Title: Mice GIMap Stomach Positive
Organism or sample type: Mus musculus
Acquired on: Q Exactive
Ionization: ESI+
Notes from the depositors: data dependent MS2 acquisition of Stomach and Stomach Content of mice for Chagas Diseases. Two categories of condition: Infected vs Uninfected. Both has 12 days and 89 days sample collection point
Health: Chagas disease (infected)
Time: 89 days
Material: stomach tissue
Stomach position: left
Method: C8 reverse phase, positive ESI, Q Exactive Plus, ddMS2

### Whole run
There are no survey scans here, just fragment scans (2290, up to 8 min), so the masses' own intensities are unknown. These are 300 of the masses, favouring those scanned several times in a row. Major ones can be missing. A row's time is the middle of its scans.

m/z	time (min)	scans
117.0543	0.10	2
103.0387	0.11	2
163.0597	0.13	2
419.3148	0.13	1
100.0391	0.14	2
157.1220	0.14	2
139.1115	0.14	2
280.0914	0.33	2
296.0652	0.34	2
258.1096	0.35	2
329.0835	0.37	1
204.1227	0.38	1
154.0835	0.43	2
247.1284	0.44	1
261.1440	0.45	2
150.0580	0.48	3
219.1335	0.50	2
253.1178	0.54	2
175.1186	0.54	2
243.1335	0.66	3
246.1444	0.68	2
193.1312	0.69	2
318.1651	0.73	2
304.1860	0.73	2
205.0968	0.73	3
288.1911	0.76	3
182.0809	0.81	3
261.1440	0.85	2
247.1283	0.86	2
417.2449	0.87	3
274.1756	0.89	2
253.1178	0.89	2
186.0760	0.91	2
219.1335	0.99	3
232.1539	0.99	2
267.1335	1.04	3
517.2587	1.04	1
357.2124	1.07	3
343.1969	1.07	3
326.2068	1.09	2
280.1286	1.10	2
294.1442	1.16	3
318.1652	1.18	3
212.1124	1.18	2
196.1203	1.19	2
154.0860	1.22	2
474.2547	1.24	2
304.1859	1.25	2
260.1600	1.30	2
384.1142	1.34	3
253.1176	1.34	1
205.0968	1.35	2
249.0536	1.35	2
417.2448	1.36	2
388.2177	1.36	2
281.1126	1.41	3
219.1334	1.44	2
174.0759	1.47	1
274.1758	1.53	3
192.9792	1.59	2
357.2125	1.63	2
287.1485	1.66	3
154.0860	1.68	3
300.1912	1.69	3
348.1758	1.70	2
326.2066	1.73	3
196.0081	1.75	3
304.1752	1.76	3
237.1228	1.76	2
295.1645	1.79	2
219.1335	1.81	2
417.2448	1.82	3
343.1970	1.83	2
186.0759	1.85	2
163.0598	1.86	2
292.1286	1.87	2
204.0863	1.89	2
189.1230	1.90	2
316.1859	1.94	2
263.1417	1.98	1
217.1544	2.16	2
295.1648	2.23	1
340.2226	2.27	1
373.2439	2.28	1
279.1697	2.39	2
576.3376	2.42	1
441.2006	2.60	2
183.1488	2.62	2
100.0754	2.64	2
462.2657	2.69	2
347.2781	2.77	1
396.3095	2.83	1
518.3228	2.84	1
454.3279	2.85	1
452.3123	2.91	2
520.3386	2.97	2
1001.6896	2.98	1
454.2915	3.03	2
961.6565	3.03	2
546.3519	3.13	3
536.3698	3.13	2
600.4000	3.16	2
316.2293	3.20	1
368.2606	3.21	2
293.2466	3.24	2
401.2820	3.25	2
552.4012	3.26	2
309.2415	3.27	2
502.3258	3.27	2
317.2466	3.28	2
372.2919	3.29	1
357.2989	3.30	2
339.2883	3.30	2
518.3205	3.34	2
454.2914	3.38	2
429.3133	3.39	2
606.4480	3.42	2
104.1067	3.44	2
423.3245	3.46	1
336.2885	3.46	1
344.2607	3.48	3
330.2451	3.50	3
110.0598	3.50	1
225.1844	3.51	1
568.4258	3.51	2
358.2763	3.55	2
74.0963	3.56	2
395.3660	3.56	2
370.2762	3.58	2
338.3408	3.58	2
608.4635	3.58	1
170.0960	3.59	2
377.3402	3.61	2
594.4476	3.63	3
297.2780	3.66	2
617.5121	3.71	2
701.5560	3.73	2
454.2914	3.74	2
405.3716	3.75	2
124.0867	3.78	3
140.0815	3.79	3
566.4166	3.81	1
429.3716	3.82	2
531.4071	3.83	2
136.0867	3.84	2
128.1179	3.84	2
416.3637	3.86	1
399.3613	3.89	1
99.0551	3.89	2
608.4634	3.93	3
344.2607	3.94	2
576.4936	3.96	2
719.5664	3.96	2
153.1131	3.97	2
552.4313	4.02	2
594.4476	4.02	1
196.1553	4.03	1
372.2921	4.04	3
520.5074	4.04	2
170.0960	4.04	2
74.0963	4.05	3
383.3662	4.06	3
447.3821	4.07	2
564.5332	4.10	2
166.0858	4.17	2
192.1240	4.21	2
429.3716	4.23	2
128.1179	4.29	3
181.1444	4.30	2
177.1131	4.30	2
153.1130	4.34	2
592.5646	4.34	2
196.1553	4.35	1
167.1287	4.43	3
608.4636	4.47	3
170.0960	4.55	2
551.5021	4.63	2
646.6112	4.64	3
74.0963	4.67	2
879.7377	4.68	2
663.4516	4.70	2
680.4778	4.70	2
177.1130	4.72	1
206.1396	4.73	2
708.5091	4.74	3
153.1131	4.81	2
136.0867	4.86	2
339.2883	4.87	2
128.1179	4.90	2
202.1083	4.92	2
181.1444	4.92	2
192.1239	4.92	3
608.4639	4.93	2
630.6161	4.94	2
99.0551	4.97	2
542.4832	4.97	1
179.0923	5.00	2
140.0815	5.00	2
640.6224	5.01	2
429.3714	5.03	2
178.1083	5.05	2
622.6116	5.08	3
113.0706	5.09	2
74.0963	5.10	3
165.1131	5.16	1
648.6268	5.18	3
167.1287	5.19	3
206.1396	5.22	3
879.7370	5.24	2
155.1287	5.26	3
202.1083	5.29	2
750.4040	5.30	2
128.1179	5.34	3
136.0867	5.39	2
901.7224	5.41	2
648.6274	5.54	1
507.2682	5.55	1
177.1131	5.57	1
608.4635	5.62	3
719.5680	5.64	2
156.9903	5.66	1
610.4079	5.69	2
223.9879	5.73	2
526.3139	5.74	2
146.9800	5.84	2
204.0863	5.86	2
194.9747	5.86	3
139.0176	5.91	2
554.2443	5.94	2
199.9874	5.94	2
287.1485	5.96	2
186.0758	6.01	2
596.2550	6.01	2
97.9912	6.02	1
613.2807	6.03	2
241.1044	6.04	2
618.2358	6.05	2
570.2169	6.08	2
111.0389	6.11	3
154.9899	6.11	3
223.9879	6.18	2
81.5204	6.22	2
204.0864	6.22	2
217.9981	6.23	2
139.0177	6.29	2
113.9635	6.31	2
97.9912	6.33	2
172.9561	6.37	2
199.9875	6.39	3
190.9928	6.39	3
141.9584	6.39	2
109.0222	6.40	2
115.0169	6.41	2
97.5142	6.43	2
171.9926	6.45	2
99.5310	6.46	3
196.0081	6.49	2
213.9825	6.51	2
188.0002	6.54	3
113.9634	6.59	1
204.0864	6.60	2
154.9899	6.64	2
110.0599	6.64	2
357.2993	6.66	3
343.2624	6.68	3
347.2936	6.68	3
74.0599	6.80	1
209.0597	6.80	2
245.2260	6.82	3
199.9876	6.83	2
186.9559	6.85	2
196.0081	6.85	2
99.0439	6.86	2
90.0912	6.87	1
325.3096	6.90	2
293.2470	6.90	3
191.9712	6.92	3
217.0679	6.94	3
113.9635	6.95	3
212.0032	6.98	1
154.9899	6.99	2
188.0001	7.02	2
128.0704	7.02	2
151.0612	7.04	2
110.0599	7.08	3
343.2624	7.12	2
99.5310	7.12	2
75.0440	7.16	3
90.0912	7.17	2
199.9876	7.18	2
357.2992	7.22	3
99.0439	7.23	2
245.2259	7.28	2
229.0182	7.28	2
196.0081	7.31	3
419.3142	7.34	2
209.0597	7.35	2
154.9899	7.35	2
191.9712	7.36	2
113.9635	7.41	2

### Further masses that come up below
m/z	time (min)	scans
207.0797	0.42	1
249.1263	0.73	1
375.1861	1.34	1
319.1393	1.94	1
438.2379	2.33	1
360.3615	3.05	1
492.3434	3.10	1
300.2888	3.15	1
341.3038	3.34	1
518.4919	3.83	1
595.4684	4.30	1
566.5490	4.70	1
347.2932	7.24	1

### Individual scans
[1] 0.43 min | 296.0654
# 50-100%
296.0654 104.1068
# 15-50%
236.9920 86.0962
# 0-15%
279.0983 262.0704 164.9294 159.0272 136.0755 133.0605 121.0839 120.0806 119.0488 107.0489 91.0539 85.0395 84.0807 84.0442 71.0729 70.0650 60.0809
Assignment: [M+K]+ of C8H20NO6P: Glycero-3-phosphocholine, C[N+](C)(C)CCOP(=O)([O-])OCC(O)CO.
Annotated peaks: 296.0654: precursor; 236.9920: C5H11KO6P+ from *CCOP(=O)([O-])OCC(O)CO; 136.0755: C8H10NO+; 104.1068: C5H14NO+ choline; 86.0962: C5H12N+
Structure candidates for C8H20NO6P [M+K]+, most likely first: Glycero-3-phosphocholine, C[N+](C)(C)CCOP(=O)([O-])OCC(O)CO (0.94); other (0.06)

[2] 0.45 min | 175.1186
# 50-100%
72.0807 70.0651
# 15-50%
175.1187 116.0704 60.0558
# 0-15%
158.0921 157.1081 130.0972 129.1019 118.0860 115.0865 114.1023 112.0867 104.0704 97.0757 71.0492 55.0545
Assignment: Neutral formula C6H14N4O2 ([M+H]+); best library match Arginine, SMILES N=C(N)NCCCC(N)C(=O)O. Stereochemistry is not determined.
Annotated peaks: 175.1187: precursor; 158.0921: C6H12N3O2+ (loss of NH3); 130.0972: C5H12N3O+ (loss of CH3NO); 116.0704: C5H10NO2+ from *CCCC(N)C(=O)O; 112.0867: C5H10N3+ (loss of CH5NO2); 72.0807: C4H10N+; 71.0492: C4H7O+; 70.0651: C4H8N+

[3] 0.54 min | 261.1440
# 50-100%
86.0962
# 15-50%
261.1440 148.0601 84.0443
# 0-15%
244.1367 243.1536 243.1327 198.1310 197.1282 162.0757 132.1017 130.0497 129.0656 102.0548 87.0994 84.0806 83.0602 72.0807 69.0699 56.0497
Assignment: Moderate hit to Leu-Glu, CC(C)CC(N)C(=O)NC(CCC(=O)O)C(=O)O; C11H20N2O5 as [M+H]+. The formula is firmer than the structure. Ambiguous: Isoleucylglutamate (CCC(C)C(N)C(=O)NC(CCC(=O)O)C(=O)O) fits too.
Annotated peaks: 261.1440: precursor; 243.1327: C11H19N2O4+ (loss of H2O); 162.0757: C6H12NO4+ (loss of C5H9NO); 148.0601: C5H10NO4+; 130.0497: C5H8NO3+; 102.0548: C4H8NO2+; 86.0962: C5H12N+; 84.0806: C5H10N+; 84.0443: C4H6NO+; 72.0807: C4H10N+; 69.0699: C5H9+

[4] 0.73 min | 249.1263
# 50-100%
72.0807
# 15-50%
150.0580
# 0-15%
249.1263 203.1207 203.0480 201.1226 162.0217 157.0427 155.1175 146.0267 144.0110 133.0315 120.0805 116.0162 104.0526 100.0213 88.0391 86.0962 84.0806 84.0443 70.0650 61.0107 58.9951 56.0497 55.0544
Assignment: [M+H]+ of C10H20N2O3S; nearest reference CC(C)C(N)C(=O)NC(CCSC)C(=O)O, or a close isomer.
Annotated peaks: 249.1263: precursor; 203.1207: C9H19N2OS+ (loss of CH2O2); 201.1226: C9H17N2O3+ (loss of CH4S); 155.1175: C8H15N2O+ (loss of C2H6O2S); 150.0580: C5H12NO2S+ (loss of C5H9NO); 133.0315: C5H9O2S+; 104.0526: C4H10NS+; 86.0962: C5H12N+; 84.0806: C5H10N+; 84.0443: C4H6NO+; 72.0807: C4H10N+; 70.0650: C4H8N+; 56.0497: C3H6N+; 55.0544: C4H7+

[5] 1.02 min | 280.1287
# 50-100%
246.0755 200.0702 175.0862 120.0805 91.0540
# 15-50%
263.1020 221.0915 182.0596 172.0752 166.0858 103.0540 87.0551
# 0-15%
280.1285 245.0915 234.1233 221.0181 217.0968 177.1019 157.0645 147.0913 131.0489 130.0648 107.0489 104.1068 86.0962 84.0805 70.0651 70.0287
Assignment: Putatively asparaginyl-phenylalanine (C13H17N3O4, [M+H]+): NC(=O)CC(N)C(=O)NC(Cc1ccccc1)C(=O)O No standard was run, so an isomer is possible.
Annotated peaks: 280.1285: precursor; 263.1020: C13H15N2O4+ (loss of NH3); 245.0915: C13H13N2O3+ (loss of H2O + NH3); 234.1233: C12H16N3O2+ (loss of CH2O2); 221.0915: C11H13N2O3+ from *C(N)C(=O)NC(Cc1ccccc1)C(=O)O; 217.0968: C12H13N2O2+ (loss of CH5NO2); 200.0702: C12H10NO2+; 182.0596: C12H8NO+; 177.1019: C10H13N2O+; 175.0862: C10H11N2O+; 172.0752: C11H10NO+; 166.0858: C9H12NO2+ from *NC(Cc1ccccc1)C(=O)O; 157.0645: C11H9O+; 147.0913: C9H11N2+; 131.0489: C9H7O+; 130.0648: C9H8N+; 120.0805: C8H10N+ phenylalanine immonium; 107.0489: C7H7O+; 103.0540: C8H7+; 91.0540: C7H7+ benzyl/tropylium; 87.0551: C3H7N2O+; 86.0962: C5H12N+; 84.0805: C5H10N+; 70.0651: C4H8N+; 70.0287: C3H4NO+

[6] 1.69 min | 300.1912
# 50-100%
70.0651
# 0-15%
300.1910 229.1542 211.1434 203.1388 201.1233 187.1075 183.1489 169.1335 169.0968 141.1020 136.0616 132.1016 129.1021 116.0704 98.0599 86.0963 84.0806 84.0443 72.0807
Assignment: Tentatively Ala-Pro-Ile, CCC(C)C(NC(=O)C1CCCN1C(=O)C(C)N)C(=O)O or a related isomer (C14H25N3O4, [M+H]+).
Annotated peaks: 300.1910: precursor; 229.1542: C11H21N2O3+ (loss of C3H5NO); 187.1075: C8H15N2O3+; 183.1489: C10H19N2O+; 169.0968: C8H13N2O2+; 141.1020: C7H13N2O+; 86.0963: C5H12N+; 70.0651: C4H8N+

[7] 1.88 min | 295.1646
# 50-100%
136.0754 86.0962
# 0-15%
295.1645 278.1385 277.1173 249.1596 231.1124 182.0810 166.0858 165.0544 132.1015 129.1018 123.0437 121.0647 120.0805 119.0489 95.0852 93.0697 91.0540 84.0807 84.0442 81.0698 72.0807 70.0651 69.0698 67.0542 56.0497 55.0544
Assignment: [M+H]+ of C15H22N2O4. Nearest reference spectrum Ile-Tyr, CCC(C)C(N)C(=O)NC(Cc1ccc(O)cc1)C(=O)O; the fit is partial, so an isomer is as likely. The spectrum does not separate it from H-Tyr-Leu-OH (CC(C)CC(NC(=O)C(N)Cc1ccc(O)cc1)C(=O)O).
Annotated peaks: 295.1645: precursor; 249.1596: C14H21N2O2+ (loss of CH2O2); 182.0810: C9H12NO3+; 165.0544: C9H9O3+; 136.0754: C8H10NO+; 129.1018: C6H13N2O+; 123.0437: C7H7O2+; 120.0805: C8H10N+; 119.0489: C8H7O+; 91.0540: C7H7+; 86.0962: C5H12N+; 84.0807: C5H10N+; 70.0651: C4H8N+

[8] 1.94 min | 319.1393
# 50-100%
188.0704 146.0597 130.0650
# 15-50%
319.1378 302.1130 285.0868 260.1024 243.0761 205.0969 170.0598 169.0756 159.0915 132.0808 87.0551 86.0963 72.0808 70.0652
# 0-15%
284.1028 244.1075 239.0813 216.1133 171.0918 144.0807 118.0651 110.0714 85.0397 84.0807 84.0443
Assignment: Likely Asn-Trp, NC(=O)CC(N)C(=O)NC(Cc1c[nH]c2ccccc12)C(=O)O or a close isomer (C15H18N4O4, [M+H]+). Likely class: Carboxylic acids and derivatives.
Annotated peaks: 319.1378: precursor; 302.1130: C15H16N3O4+ (loss of NH3); 284.1028: C15H14N3O3+ (loss of H2O + NH3); 260.1024: C13H14N3O3+ (loss of C2H5NO); 244.1075: C13H14N3O2+ (loss of C2H5NO2); 243.0761: C13H11N2O3+ (loss of C2H8N2O); 239.0813: C14H11N2O2+; 216.1133: C12H14N3O+; 205.0969: C11H13N2O2+; 188.0704: C11H10NO2+; 171.0918: C11H11N2+; 170.0598: C11H8NO+; 169.0756: C11H9N2+; 159.0915: C10H11N2+; 146.0597: C9H8NO+; 144.0807: C10H10N+; 132.0808: C9H10N+; 130.0650: C9H8N+; 118.0651: C8H8N+; 110.0714: C5H8N3+; 87.0551: C3H7N2O+; 86.0963: C5H12N+; 85.0397: C3H5N2O+; 84.0807: C5H10N+; 84.0443: C4H6NO+; 72.0808: C4H10N+; 70.0652: C4H8N+

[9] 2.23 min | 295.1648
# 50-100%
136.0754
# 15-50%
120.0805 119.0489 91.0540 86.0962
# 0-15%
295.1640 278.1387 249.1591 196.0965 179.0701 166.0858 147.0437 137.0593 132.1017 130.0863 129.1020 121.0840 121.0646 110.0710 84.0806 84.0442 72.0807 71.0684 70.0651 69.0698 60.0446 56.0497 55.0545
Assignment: [M+H]+ of C15H22N2O4: H-Tyr-Ile-OH, CCC(C)C(NC(=O)C(N)Cc1ccc(O)cc1)C(=O)O, or an isomer much like it.
Annotated peaks: 295.1640: precursor; 196.0965: C10H14NO3+ (loss of C5H9NO); 136.0754: C8H10NO+; 120.0805: C8H10N+; 119.0489: C8H7O+; 91.0540: C7H7+; 86.0962: C5H12N+; 84.0806: C5H10N+; 72.0807: C4H10N+; 70.0651: C4H8N+
Structure candidates for C15H22N2O4 [M+H]+, most likely first: H-Tyr-Ile-OH, CCC(C)C(NC(=O)C(N)Cc1ccc(O)cc1)C(=O)O (0.16); H-Tyr-Leu-OH, CC(C)CC(NC(=O)C(N)Cc1ccc(O)cc1)C(=O)O (0.09); other (0.75)

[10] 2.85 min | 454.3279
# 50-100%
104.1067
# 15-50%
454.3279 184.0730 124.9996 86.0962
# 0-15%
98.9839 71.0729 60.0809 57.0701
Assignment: Likely the lipid LPC O-14:0 (C22H48NO6P, [M+H]+).
Annotated peaks: 454.3279: precursor; 184.0730: C5H15NO4P+; 124.9996: C2H6O4P+; 104.1067: C5H14NO+; 86.0962: C5H12N+; 60.0809: C3H10N+

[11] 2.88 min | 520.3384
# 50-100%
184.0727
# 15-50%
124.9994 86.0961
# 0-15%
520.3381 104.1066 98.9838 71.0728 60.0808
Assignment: Level 3: LPC 18:2 | C26H50NO7P | [M+H]+. The chain is known only by its carbons and double bonds.
Annotated peaks: 520.3381: precursor; 184.0727: C5H15NO4P+; 124.9994: C2H6O4P+; 104.1066: C5H14NO+; 86.0961: C5H12N+; 60.0808: C3H10N+

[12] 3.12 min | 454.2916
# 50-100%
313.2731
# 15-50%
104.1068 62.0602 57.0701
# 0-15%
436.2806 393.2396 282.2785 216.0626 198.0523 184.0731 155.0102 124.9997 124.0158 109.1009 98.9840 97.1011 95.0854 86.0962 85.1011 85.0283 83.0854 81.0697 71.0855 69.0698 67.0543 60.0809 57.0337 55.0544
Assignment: [M+H]+ of LPE 16:0, C21H44NO7P (rule-based lipid annotation). The spectrum gives chain length, not branching or attachment site.
Annotated peaks: 436.2806: C21H43NO6P+ (loss of H2O); 393.2396: C19H38O6P+ (loss of C2H7NO); 313.2731: C19H37O3+; 282.2785: C18H36NO+; 155.0102: C3H8O5P+; 109.1009: C8H13+; 98.9840: H4O4P+; 95.0854: C7H11+; 85.1011: C6H13+; 85.0283: C4H5O2+; 83.0854: C6H11+; 81.0697: C6H9+; 71.0855: C5H11+; 67.0543: C5H7+; 62.0602: C2H8NO+; 57.0701: C4H9+; 57.0337: C3H5O+

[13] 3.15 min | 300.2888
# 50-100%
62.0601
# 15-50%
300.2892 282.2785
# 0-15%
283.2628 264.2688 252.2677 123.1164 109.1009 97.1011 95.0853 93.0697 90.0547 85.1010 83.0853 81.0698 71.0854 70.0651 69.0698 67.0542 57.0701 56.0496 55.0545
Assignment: Level 2: Palmitoylethanolamide | C18H37NO2 | [M+H]+ | C(CCCCCCCCCCCCCC)C(=O)NCCO Branching and double-bond position are not determined by this spectrum.
Annotated peaks: 300.2892: precursor; 283.2628: C18H35O2+ (loss of NH3); 282.2785: C18H36NO+ (loss of H2O); 123.1164: C9H15+; 109.1009: C8H13+; 97.1011: C7H13+; 95.0853: C7H11+; 85.1010: C6H13+; 83.0853: C6H11+; 81.0698: C6H9+; 71.0854: C5H11+; 69.0698: C5H9+; 67.0542: C5H7+; 62.0601: C2H8NO+; 57.0701: C4H9+; 55.0545: C4H7+

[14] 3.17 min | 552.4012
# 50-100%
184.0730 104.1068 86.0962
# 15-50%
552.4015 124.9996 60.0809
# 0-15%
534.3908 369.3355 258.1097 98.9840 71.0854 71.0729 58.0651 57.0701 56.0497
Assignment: Lipid: LPC 20:0 (C28H58NO7P, [M+H]+). Branching and the place of the chain on the backbone are not determined.
Annotated peaks: 552.4015: precursor; 534.3908: C28H57NO6P+ (loss of H2O); 184.0730: C5H15NO4P+; 124.9996: C2H6O4P+; 104.1068: C5H14NO+; 98.9840: H4O4P+; 86.0962: C5H12N+; 60.0809: C3H10N+

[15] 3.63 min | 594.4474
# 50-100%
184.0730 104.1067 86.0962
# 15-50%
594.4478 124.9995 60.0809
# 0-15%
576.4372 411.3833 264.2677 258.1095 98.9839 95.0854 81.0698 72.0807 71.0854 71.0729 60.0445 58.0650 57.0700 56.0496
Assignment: Fragments are those of a lysophosphatidylcholine. Mass fits LPC 23:0, C31H64NO7P, as [M+H]+.
Annotated peaks: 594.4478: precursor; 576.4372: C31H63NO6P+ (loss of H2O); 184.0730: C5H15NO4P+; 124.9995: C2H6O4P+; 104.1067: C5H14NO+; 86.0962: C5H12N+; 60.0809: C3H10N+

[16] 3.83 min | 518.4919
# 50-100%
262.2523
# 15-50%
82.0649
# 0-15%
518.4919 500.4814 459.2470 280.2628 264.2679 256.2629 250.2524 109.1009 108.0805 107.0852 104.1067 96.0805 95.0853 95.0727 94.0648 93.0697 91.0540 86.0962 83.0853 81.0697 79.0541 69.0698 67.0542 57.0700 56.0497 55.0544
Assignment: A weak lead: Cer 34:2;O2, C34H65NO3, [M+H-H2O]+.
Annotated peaks: 518.4919: precursor; 280.2628: C18H34NO+; 264.2679: C18H34N+; 262.2523: C18H32N+; 250.2524: C17H32N+; 104.1067: C5H14NO+; 96.0805: C6H10N+; 95.0853: C7H11+; 93.0697: C7H9+; 82.0649: C5H8N+; 81.0697: C6H9+; 79.0541: C6H7+; 67.0542: C5H7+; 56.0497: C3H6N+; 55.0544: C4H7+

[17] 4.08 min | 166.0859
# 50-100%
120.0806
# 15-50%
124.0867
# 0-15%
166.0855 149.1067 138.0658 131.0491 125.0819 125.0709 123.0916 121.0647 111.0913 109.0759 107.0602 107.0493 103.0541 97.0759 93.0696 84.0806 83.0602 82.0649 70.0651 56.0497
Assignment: Level 3: C9H11NO2 | [M+H]+ | Phenylalanine or isomer | NC(Cc1ccccc1)C(=O)O.
Annotated peaks: 166.0855: precursor; 131.0491: C9H7O+ (loss of H2O + NH3); 120.0806: C8H10N+ (loss of CH2O2); 107.0493: C7H7O+ (loss of C2H5NO); 103.0541: C8H7+ (loss of CH5NO2); 93.0696: C7H9+ (loss of C2H3NO2)

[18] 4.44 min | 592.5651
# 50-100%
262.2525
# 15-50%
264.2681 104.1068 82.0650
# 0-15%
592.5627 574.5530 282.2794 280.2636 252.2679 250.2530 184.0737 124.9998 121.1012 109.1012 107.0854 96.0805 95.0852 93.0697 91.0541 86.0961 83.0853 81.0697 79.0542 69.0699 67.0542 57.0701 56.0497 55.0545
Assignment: Level 3: Cer 38:2;O2 | C38H73NO3 | [M+H]+. Only the total of carbons and double bonds is known.
Annotated peaks: 592.5627: precursor; 574.5530: C38H72NO2+ (loss of H2O); 280.2636: C18H34NO+; 264.2681: C18H34N+; 262.2525: C18H32N+; 252.2679: C17H34N+; 250.2530: C17H32N+; 109.1012: C8H13+; 96.0805: C6H10N+; 95.0852: C7H11+; 93.0697: C7H9+; 82.0650: C5H8N+; 81.0697: C6H9+; 79.0542: C6H7+; 69.0699: C5H9+; 67.0542: C5H7+; 56.0497: C3H6N+; 55.0545: C4H7+

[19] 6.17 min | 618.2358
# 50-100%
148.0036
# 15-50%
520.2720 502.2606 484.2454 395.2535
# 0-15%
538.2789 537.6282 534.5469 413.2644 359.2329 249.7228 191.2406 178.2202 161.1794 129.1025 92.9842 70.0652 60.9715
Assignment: Tentatively 3-Sulfocholyltaurine, CC(CCC(=O)NCCS(=O)(=O)O)C1CCC2C3C(O)CC4CC(OS(=O)(=O)O)CCC4(C)C3CC(O)C12C or a related isomer (C26H45NO10S2, [M+Na]+). Likely class: Steroids and steroid derivatives.
Annotated peaks: 538.2789: C26H45NNaO7S+ (loss of SO3); 413.2644: C24H38NaO4+; 70.0652: C4H8N+
Structure candidates for C26H45NO10S2 [M+Na]+, most likely first: 3-Sulfocholyltaurine, CC(CCC(=O)NCCS(=O)(=O)O)C1CCC2C3C(O)CC4CC(OS(=O)(=O)O)CCC4(C)C3CC(O)C12C (0.14); CC(CCC(=O)NCCS(=O)(=O)O)C1CCC2C3C(OS(=O)(=O)O)CC4CC(O)CCC4(C)C3CC(O)C12C (0.09); CC(CCC(=O)NCCS(=O)(=O)O)C1CCC2C3C(OS(=O)(=O)O)C(O)C4CC(O)CCC4(C)C3CCC12C (0.07); other (0.70)

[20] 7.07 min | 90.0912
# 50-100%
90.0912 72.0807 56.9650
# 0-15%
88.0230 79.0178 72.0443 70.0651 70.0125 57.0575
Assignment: Tentatively Dimethylethanolamine, CN(C)CCO or a related isomer (C4H11NO, [M+H]+). Likely class: Organonitrogen compounds.
Annotated peaks: 90.0912: precursor; 72.0807: C4H10N+ (loss of H2O)
Structure candidates for C4H11NO [M+H]+, most likely first: Dimethylethanolamine, CN(C)CCO (0.49); other (0.51)

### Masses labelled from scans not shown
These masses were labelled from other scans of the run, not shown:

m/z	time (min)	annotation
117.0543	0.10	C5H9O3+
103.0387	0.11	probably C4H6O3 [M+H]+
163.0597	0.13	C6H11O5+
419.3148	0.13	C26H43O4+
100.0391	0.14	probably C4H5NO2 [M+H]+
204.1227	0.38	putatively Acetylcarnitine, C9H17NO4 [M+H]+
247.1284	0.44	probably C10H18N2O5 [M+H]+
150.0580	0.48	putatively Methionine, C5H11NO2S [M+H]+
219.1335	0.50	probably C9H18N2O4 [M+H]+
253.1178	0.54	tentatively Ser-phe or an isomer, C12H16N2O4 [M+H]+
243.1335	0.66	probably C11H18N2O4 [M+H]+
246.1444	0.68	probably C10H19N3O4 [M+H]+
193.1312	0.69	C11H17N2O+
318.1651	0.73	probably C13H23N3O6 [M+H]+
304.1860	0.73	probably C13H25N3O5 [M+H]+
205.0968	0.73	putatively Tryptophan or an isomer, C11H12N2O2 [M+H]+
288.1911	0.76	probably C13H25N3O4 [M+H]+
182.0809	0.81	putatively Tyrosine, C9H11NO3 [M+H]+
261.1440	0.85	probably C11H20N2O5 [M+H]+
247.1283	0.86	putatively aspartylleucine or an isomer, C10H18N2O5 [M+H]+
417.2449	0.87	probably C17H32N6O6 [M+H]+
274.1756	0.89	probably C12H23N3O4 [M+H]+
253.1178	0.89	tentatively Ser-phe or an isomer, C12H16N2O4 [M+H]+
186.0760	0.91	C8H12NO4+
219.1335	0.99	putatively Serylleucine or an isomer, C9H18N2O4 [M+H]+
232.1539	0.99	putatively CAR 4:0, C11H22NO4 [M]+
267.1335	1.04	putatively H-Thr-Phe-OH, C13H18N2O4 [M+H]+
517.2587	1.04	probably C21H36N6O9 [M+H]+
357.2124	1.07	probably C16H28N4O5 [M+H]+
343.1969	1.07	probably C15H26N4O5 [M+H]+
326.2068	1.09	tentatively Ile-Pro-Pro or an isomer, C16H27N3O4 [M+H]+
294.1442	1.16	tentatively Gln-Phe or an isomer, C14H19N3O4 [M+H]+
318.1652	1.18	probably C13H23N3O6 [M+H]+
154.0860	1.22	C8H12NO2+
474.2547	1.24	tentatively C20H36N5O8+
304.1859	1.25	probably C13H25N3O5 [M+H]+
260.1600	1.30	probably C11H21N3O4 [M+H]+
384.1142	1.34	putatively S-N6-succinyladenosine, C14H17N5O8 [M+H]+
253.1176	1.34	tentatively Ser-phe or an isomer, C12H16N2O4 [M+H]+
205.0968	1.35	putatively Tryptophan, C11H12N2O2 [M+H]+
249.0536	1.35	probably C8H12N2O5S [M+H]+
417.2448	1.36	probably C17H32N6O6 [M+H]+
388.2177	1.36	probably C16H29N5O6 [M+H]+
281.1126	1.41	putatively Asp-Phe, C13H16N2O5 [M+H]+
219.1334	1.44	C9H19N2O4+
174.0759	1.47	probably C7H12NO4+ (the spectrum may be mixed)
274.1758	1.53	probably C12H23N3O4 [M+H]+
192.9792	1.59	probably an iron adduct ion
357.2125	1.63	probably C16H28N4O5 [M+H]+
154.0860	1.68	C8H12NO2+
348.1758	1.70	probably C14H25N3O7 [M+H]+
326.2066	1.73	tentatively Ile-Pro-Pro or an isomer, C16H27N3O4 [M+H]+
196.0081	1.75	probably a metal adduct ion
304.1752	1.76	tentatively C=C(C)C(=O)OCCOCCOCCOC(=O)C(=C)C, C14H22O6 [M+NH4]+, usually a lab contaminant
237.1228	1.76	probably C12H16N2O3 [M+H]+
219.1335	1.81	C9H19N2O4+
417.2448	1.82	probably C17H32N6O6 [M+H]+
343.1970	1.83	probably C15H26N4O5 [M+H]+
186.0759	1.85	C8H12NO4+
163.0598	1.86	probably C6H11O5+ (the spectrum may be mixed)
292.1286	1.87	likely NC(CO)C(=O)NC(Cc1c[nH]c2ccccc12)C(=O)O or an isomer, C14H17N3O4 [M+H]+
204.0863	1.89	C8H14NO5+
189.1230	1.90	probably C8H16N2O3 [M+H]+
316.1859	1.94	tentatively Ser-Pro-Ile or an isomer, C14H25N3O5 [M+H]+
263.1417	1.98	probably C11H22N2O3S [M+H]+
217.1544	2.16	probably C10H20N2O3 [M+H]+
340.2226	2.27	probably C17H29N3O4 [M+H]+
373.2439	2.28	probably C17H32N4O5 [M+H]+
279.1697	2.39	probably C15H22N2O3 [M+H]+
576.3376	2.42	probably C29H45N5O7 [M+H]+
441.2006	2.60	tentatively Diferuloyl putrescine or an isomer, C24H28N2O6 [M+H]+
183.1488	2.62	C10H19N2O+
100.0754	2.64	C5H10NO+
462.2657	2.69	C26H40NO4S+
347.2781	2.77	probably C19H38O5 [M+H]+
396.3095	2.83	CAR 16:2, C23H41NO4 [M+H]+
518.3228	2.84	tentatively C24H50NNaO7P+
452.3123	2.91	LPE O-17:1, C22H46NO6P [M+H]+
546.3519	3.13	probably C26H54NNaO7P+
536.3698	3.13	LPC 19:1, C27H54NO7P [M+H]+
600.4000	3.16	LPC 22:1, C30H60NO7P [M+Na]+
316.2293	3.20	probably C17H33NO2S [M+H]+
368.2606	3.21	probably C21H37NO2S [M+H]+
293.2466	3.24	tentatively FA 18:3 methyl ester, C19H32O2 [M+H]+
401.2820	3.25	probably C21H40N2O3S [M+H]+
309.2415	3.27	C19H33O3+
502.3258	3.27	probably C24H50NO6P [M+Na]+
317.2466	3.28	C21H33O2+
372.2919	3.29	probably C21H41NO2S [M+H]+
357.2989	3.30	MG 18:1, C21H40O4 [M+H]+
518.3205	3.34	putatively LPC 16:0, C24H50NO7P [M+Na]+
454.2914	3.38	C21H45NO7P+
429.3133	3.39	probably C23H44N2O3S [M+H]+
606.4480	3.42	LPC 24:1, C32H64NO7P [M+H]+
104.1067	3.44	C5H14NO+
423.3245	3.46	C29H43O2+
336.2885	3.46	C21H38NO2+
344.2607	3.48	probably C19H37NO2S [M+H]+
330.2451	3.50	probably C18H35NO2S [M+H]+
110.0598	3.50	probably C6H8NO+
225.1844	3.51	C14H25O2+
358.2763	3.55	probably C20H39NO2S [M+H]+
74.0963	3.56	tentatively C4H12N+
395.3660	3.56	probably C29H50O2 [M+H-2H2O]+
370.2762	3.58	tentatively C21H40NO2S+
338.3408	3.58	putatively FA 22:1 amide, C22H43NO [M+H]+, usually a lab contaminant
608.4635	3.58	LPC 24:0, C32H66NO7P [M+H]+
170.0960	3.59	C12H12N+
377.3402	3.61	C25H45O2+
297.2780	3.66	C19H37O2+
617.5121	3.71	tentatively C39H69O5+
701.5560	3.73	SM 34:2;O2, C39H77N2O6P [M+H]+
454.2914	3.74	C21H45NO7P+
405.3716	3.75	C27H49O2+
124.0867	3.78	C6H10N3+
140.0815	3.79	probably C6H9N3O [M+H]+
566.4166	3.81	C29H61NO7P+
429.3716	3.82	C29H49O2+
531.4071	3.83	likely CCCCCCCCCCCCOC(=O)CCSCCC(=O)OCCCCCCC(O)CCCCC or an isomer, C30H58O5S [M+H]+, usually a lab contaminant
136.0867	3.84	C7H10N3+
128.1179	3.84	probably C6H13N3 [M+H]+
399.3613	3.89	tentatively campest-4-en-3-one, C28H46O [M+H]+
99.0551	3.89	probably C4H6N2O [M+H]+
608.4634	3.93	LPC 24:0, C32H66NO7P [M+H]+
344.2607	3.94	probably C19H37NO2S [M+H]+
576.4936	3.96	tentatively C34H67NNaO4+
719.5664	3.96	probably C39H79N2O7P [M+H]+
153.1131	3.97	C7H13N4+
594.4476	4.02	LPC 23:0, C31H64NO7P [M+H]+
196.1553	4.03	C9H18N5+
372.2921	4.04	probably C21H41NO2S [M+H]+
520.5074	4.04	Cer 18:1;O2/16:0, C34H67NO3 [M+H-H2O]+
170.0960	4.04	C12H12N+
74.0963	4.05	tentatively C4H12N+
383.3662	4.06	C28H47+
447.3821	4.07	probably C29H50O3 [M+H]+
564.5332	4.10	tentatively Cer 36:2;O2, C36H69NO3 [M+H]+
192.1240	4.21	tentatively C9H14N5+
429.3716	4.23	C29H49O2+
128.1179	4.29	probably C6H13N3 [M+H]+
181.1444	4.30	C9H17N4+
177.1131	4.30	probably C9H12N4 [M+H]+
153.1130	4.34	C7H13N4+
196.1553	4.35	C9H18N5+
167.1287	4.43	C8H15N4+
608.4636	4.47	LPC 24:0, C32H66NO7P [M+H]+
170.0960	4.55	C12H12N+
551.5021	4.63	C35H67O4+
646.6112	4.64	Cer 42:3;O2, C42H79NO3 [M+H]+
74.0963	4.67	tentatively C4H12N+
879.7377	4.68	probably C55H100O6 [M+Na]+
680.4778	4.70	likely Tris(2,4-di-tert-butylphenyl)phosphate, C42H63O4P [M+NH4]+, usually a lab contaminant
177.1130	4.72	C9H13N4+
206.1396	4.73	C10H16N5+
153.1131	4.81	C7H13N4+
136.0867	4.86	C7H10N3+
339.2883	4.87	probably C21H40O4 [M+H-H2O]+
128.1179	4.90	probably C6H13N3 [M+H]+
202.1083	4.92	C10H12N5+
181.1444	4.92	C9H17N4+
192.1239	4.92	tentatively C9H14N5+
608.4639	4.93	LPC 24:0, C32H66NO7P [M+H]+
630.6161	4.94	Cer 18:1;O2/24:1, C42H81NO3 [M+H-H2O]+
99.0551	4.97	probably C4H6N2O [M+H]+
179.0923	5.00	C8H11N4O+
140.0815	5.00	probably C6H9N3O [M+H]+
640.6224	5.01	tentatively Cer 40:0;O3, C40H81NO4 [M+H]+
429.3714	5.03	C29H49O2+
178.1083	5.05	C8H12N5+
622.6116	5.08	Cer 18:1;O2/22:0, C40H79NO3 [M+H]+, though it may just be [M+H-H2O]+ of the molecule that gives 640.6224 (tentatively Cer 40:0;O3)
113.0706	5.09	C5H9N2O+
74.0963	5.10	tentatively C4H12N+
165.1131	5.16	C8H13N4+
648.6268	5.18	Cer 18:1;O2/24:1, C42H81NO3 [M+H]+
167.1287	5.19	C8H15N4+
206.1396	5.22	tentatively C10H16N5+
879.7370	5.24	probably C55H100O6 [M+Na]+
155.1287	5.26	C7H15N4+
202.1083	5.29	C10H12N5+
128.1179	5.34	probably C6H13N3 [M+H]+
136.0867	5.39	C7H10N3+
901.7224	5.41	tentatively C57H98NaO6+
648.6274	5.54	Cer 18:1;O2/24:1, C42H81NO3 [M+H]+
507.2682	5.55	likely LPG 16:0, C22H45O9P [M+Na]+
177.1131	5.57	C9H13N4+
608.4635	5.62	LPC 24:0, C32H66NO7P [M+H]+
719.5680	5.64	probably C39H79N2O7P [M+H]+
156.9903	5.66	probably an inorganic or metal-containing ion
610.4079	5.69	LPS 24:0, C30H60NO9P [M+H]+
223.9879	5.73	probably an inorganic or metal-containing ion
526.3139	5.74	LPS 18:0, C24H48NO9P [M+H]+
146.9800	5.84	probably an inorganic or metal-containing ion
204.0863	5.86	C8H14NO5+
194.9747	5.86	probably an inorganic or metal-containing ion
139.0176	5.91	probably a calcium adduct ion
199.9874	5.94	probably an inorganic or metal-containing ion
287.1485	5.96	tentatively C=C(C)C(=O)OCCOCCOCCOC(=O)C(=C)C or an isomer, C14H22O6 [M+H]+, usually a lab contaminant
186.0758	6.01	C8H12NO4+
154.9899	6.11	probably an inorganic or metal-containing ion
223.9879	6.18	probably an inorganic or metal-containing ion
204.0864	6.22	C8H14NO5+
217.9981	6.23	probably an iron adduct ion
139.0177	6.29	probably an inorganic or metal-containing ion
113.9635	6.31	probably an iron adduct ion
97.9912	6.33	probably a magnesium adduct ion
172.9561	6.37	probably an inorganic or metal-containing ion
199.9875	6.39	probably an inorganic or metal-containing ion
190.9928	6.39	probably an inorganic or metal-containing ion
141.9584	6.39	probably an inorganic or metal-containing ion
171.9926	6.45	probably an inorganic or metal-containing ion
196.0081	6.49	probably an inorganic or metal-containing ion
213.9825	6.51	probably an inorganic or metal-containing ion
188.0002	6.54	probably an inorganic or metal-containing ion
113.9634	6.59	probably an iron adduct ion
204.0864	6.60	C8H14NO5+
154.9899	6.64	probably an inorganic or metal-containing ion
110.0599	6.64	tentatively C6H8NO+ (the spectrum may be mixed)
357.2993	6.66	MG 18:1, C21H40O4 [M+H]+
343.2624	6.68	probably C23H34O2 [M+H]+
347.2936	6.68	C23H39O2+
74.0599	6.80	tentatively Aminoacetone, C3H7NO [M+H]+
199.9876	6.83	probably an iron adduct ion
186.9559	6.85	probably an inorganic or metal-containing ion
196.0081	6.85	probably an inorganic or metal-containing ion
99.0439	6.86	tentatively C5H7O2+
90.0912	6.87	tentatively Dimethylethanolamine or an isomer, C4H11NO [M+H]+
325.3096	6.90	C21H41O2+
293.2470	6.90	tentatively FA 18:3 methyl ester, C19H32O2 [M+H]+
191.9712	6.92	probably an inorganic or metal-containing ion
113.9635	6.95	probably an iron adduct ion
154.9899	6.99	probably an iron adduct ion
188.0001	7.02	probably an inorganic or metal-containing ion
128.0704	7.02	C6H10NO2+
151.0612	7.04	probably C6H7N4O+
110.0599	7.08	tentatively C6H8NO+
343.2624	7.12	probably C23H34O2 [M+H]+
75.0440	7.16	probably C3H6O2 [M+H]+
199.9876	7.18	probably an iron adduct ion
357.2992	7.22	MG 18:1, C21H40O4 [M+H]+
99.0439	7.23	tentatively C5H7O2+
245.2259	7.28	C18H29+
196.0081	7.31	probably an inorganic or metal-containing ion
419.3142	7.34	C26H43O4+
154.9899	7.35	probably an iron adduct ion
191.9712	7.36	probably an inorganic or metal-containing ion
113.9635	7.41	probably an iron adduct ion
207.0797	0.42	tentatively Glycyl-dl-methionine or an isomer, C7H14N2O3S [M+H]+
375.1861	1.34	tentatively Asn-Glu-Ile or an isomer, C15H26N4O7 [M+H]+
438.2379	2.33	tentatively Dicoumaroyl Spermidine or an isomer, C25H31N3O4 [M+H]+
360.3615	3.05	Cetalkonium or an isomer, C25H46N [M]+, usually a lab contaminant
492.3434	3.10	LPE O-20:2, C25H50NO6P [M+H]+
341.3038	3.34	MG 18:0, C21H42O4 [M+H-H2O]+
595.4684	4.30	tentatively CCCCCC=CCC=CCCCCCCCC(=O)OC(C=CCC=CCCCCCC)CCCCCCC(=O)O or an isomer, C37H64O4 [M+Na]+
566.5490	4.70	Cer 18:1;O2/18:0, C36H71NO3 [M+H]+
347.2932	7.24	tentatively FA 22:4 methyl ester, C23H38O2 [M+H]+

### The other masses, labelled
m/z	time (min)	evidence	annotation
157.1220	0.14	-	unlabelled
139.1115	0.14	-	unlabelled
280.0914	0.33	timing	probably [M+Na]+ of the molecule that gives 296.0652 (Glycero-3-phosphocholine)
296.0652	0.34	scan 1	Glycero-3-phosphocholine, C8H20NO6P [M+K]+
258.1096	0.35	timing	probably [M+H]+ of the molecule that gives 296.0652 (Glycero-3-phosphocholine)
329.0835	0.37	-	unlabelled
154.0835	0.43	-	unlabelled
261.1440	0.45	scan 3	tentatively Leu-Glu or an isomer, C11H20N2O5 [M+H]+
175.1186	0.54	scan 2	putatively Arginine, C6H14N4O2 [M+H]+
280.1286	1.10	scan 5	putatively asparaginyl-phenylalanine, C13H17N3O4 [M+H]+
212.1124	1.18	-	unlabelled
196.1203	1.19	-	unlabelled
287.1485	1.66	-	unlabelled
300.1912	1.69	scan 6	tentatively Ala-Pro-Ile or an isomer, C14H25N3O4 [M+H]+
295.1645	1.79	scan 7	tentatively Ile-Tyr or an isomer, C15H22N2O4 [M+H]+
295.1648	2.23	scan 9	H-Tyr-Ile-OH or an isomer, C15H22N2O4 [M+H]+
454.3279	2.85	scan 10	likely LPC O-14:0, C22H48NO6P [M+H]+
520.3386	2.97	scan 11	LPC 18:2, C26H50NO7P [M+H]+
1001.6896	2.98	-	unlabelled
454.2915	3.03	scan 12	LPE 16:0, C21H44NO7P [M+H]+
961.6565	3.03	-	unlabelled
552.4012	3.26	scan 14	LPC 20:0, C28H58NO7P [M+H]+
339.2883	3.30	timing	probably [M+H-H2O]+ of the molecule that gives 357.2989 (MG 18:1)
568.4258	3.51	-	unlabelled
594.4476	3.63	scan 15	LPC 23:0, C31H64NO7P [M+H]+
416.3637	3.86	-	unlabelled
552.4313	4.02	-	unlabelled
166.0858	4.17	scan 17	tentatively Phenylalanine or an isomer, C9H11NO2 [M+H]+
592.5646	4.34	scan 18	Cer 38:2;O2, C38H73NO3 [M+H]+
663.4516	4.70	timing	probably [M+H]+ of the molecule that gives 680.4778 (likely Tris(2,4-di-tert-butylphenyl)phosphate), usually a lab contaminant
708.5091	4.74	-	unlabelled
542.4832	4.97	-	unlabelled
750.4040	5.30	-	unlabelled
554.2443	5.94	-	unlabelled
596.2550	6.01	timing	probably [M+H]+ of the molecule that gives 618.2358 (tentatively 3-Sulfocholyltaurine or an isomer)
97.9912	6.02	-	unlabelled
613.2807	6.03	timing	probably [M+NH4]+ of the molecule that gives 618.2358 (tentatively 3-Sulfocholyltaurine or an isomer)
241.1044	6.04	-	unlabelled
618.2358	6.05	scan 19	tentatively 3-Sulfocholyltaurine or an isomer, C26H45NO10S2 [M+Na]+
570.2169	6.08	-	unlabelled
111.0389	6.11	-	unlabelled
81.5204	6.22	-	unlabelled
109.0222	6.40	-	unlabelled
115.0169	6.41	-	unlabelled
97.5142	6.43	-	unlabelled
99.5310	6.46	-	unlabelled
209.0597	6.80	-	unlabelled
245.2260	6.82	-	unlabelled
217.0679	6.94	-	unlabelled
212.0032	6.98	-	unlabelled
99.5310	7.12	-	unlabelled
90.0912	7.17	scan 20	tentatively Dimethylethanolamine or an isomer, C4H11NO [M+H]+
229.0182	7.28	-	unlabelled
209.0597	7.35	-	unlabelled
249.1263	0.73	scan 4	tentatively CSCCC(NC(=O)C(N)C(C)C)C(=O)O or an isomer, C10H20N2O3S [M+H]+
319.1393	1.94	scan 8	likely Asn-Trp or an isomer, C15H18N4O4 [M+H]+
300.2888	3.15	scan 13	putatively Palmitoylethanolamide or an isomer, C18H37NO2 [M+H]+
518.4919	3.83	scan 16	tentatively Cer 34:2;O2, C34H65NO3 [M+H-H2O]+

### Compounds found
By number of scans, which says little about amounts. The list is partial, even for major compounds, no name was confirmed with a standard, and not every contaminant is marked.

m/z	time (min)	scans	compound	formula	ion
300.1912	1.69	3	tentatively Ala-Pro-Ile or an isomer	C14H25N3O4	[M+H]+
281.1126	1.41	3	putatively Asp-Phe	C13H16N2O5	[M+H]+
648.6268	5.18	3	Cer 18:1;O2/24:1	C42H81NO3	[M+H]+
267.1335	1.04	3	putatively H-Thr-Phe-OH	C13H18N2O4	[M+H]+
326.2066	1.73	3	tentatively Ile-Pro-Pro or an isomer	C16H27N3O4	[M+H]+
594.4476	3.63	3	LPC 23:0	C31H64NO7P	[M+H]+
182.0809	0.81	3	putatively Tyrosine	C9H11NO3	[M+H]+
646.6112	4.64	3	Cer 42:3;O2	C42H79NO3	[M+H]+
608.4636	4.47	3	LPC 24:0	C32H66NO7P	[M+H]+
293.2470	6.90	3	tentatively FA 18:3 methyl ester	C19H32O2	[M+H]+
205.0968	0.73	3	putatively Tryptophan or an isomer	C11H12N2O2	[M+H]+
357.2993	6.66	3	MG 18:1	C21H40O4	[M+H]+
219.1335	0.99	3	putatively Serylleucine or an isomer	C9H18N2O4	[M+H]+
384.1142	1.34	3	putatively S-N6-succinyladenosine	C14H17N5O8	[M+H]+
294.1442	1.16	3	tentatively Gln-Phe or an isomer	C14H19N3O4	[M+H]+
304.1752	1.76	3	tentatively C=C(C)C(=O)OCCOCCOCCOC(=O)C(=C)C, usually a lab contaminant	C14H22O6	[M+NH4]+
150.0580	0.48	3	putatively Methionine	C5H11NO2S	[M+H]+
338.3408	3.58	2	putatively FA 22:1 amide, usually a lab contaminant	C22H43NO	[M+H]+
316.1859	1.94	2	tentatively Ser-Pro-Ile or an isomer	C14H25N3O5	[M+H]+
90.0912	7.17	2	tentatively Dimethylethanolamine or an isomer	C4H11NO	[M+H]+
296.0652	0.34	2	Glycero-3-phosphocholine	C8H20NO6P	[M+K]+
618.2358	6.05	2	tentatively 3-Sulfocholyltaurine or an isomer	C26H45NO10S2	[M+Na]+
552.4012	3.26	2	LPC 20:0	C28H58NO7P	[M+H]+
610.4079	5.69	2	LPS 24:0	C30H60NO9P	[M+H]+
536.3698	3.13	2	LPC 19:1	C27H54NO7P	[M+H]+
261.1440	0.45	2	tentatively Leu-Glu or an isomer	C11H20N2O5	[M+H]+
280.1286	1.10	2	putatively asparaginyl-phenylalanine	C13H17N3O4	[M+H]+
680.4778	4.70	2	likely Tris(2,4-di-tert-butylphenyl)phosphate, usually a lab contaminant	C42H63O4P	[M+NH4]+
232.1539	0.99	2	putatively CAR 4:0	C11H22NO4	[M]+
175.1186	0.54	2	putatively Arginine	C6H14N4O2	[M+H]+
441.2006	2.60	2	tentatively Diferuloyl putrescine or an isomer	C24H28N2O6	[M+H]+
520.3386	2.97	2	LPC 18:2	C26H50NO7P	[M+H]+
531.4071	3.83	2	likely CCCCCCCCCCCCOC(=O)CCSCCC(=O)OCCCCCCC(O)CCCCC or an isomer, usually a lab contaminant	C30H58O5S	[M+H]+
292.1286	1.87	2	likely NC(CO)C(=O)NC(Cc1c[nH]c2ccccc12)C(=O)O or an isomer	C14H17N3O4	[M+H]+
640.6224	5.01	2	tentatively Cer 40:0;O3	C40H81NO4	[M+H]+
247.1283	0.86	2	putatively aspartylleucine or an isomer	C10H18N2O5	[M+H]+
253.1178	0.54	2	tentatively Ser-phe or an isomer	C12H16N2O4	[M+H]+
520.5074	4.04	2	Cer 18:1;O2/16:0	C34H67NO3	[M+H-H2O]+
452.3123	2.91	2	LPE O-17:1	C22H46NO6P	[M+H]+
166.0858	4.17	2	tentatively Phenylalanine or an isomer	C9H11NO2	[M+H]+
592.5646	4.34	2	Cer 38:2;O2	C38H73NO3	[M+H]+
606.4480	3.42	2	LPC 24:1	C32H64NO7P	[M+H]+
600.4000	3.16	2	LPC 22:1	C30H60NO7P	[M+Na]+
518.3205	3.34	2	putatively LPC 16:0	C24H50NO7P	[M+Na]+
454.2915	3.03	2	LPE 16:0	C21H44NO7P	[M+H]+
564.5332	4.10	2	tentatively Cer 36:2;O2	C36H69NO3	[M+H]+
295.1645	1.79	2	tentatively Ile-Tyr or an isomer	C15H22N2O4	[M+H]+
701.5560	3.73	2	SM 34:2;O2	C39H77N2O6P	[M+H]+
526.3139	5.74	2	LPS 18:0	C24H48NO9P	[M+H]+
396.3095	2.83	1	CAR 16:2	C23H41NO4	[M+H]+
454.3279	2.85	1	likely LPC O-14:0	C22H48NO6P	[M+H]+
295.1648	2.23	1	H-Tyr-Ile-OH or an isomer	C15H22N2O4	[M+H]+
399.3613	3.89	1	tentatively campest-4-en-3-one	C28H46O	[M+H]+
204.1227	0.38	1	putatively Acetylcarnitine	C9H17NO4	[M+H]+
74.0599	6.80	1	tentatively Aminoacetone	C3H7NO	[M+H]+
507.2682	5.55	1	likely LPG 16:0	C22H45O9P	[M+Na]+
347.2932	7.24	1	tentatively FA 22:4 methyl ester	C23H38O2	[M+H]+
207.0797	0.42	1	tentatively Glycyl-dl-methionine or an isomer	C7H14N2O3S	[M+H]+
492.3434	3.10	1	LPE O-20:2	C25H50NO6P	[M+H]+
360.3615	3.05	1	Cetalkonium or an isomer, usually a lab contaminant	C25H46N	[M]+
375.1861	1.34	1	tentatively Asn-Glu-Ile or an isomer	C15H26N4O7	[M+H]+
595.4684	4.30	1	tentatively CCCCCC=CCC=CCCCCCCCC(=O)OC(C=CCC=CCCCCCC)CCCCCCC(=O)O or an isomer	C37H64O4	[M+Na]+
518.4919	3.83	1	tentatively Cer 34:2;O2	C34H65NO3	[M+H-H2O]+
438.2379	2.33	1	tentatively Dicoumaroyl Spermidine or an isomer	C25H31N3O4	[M+H]+
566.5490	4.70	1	Cer 18:1;O2/18:0	C36H71NO3	[M+H]+
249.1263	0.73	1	tentatively CSCCC(NC(=O)C(N)C(C)C)C(=O)O or an isomer	C10H20N2O3S	[M+H]+
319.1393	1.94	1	likely Asn-Trp or an isomer	C15H18N4O4	[M+H]+
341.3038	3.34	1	MG 18:0	C21H42O4	[M+H-H2O]+
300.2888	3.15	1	putatively Palmitoylethanolamide or an isomer	C18H37NO2	[M+H]+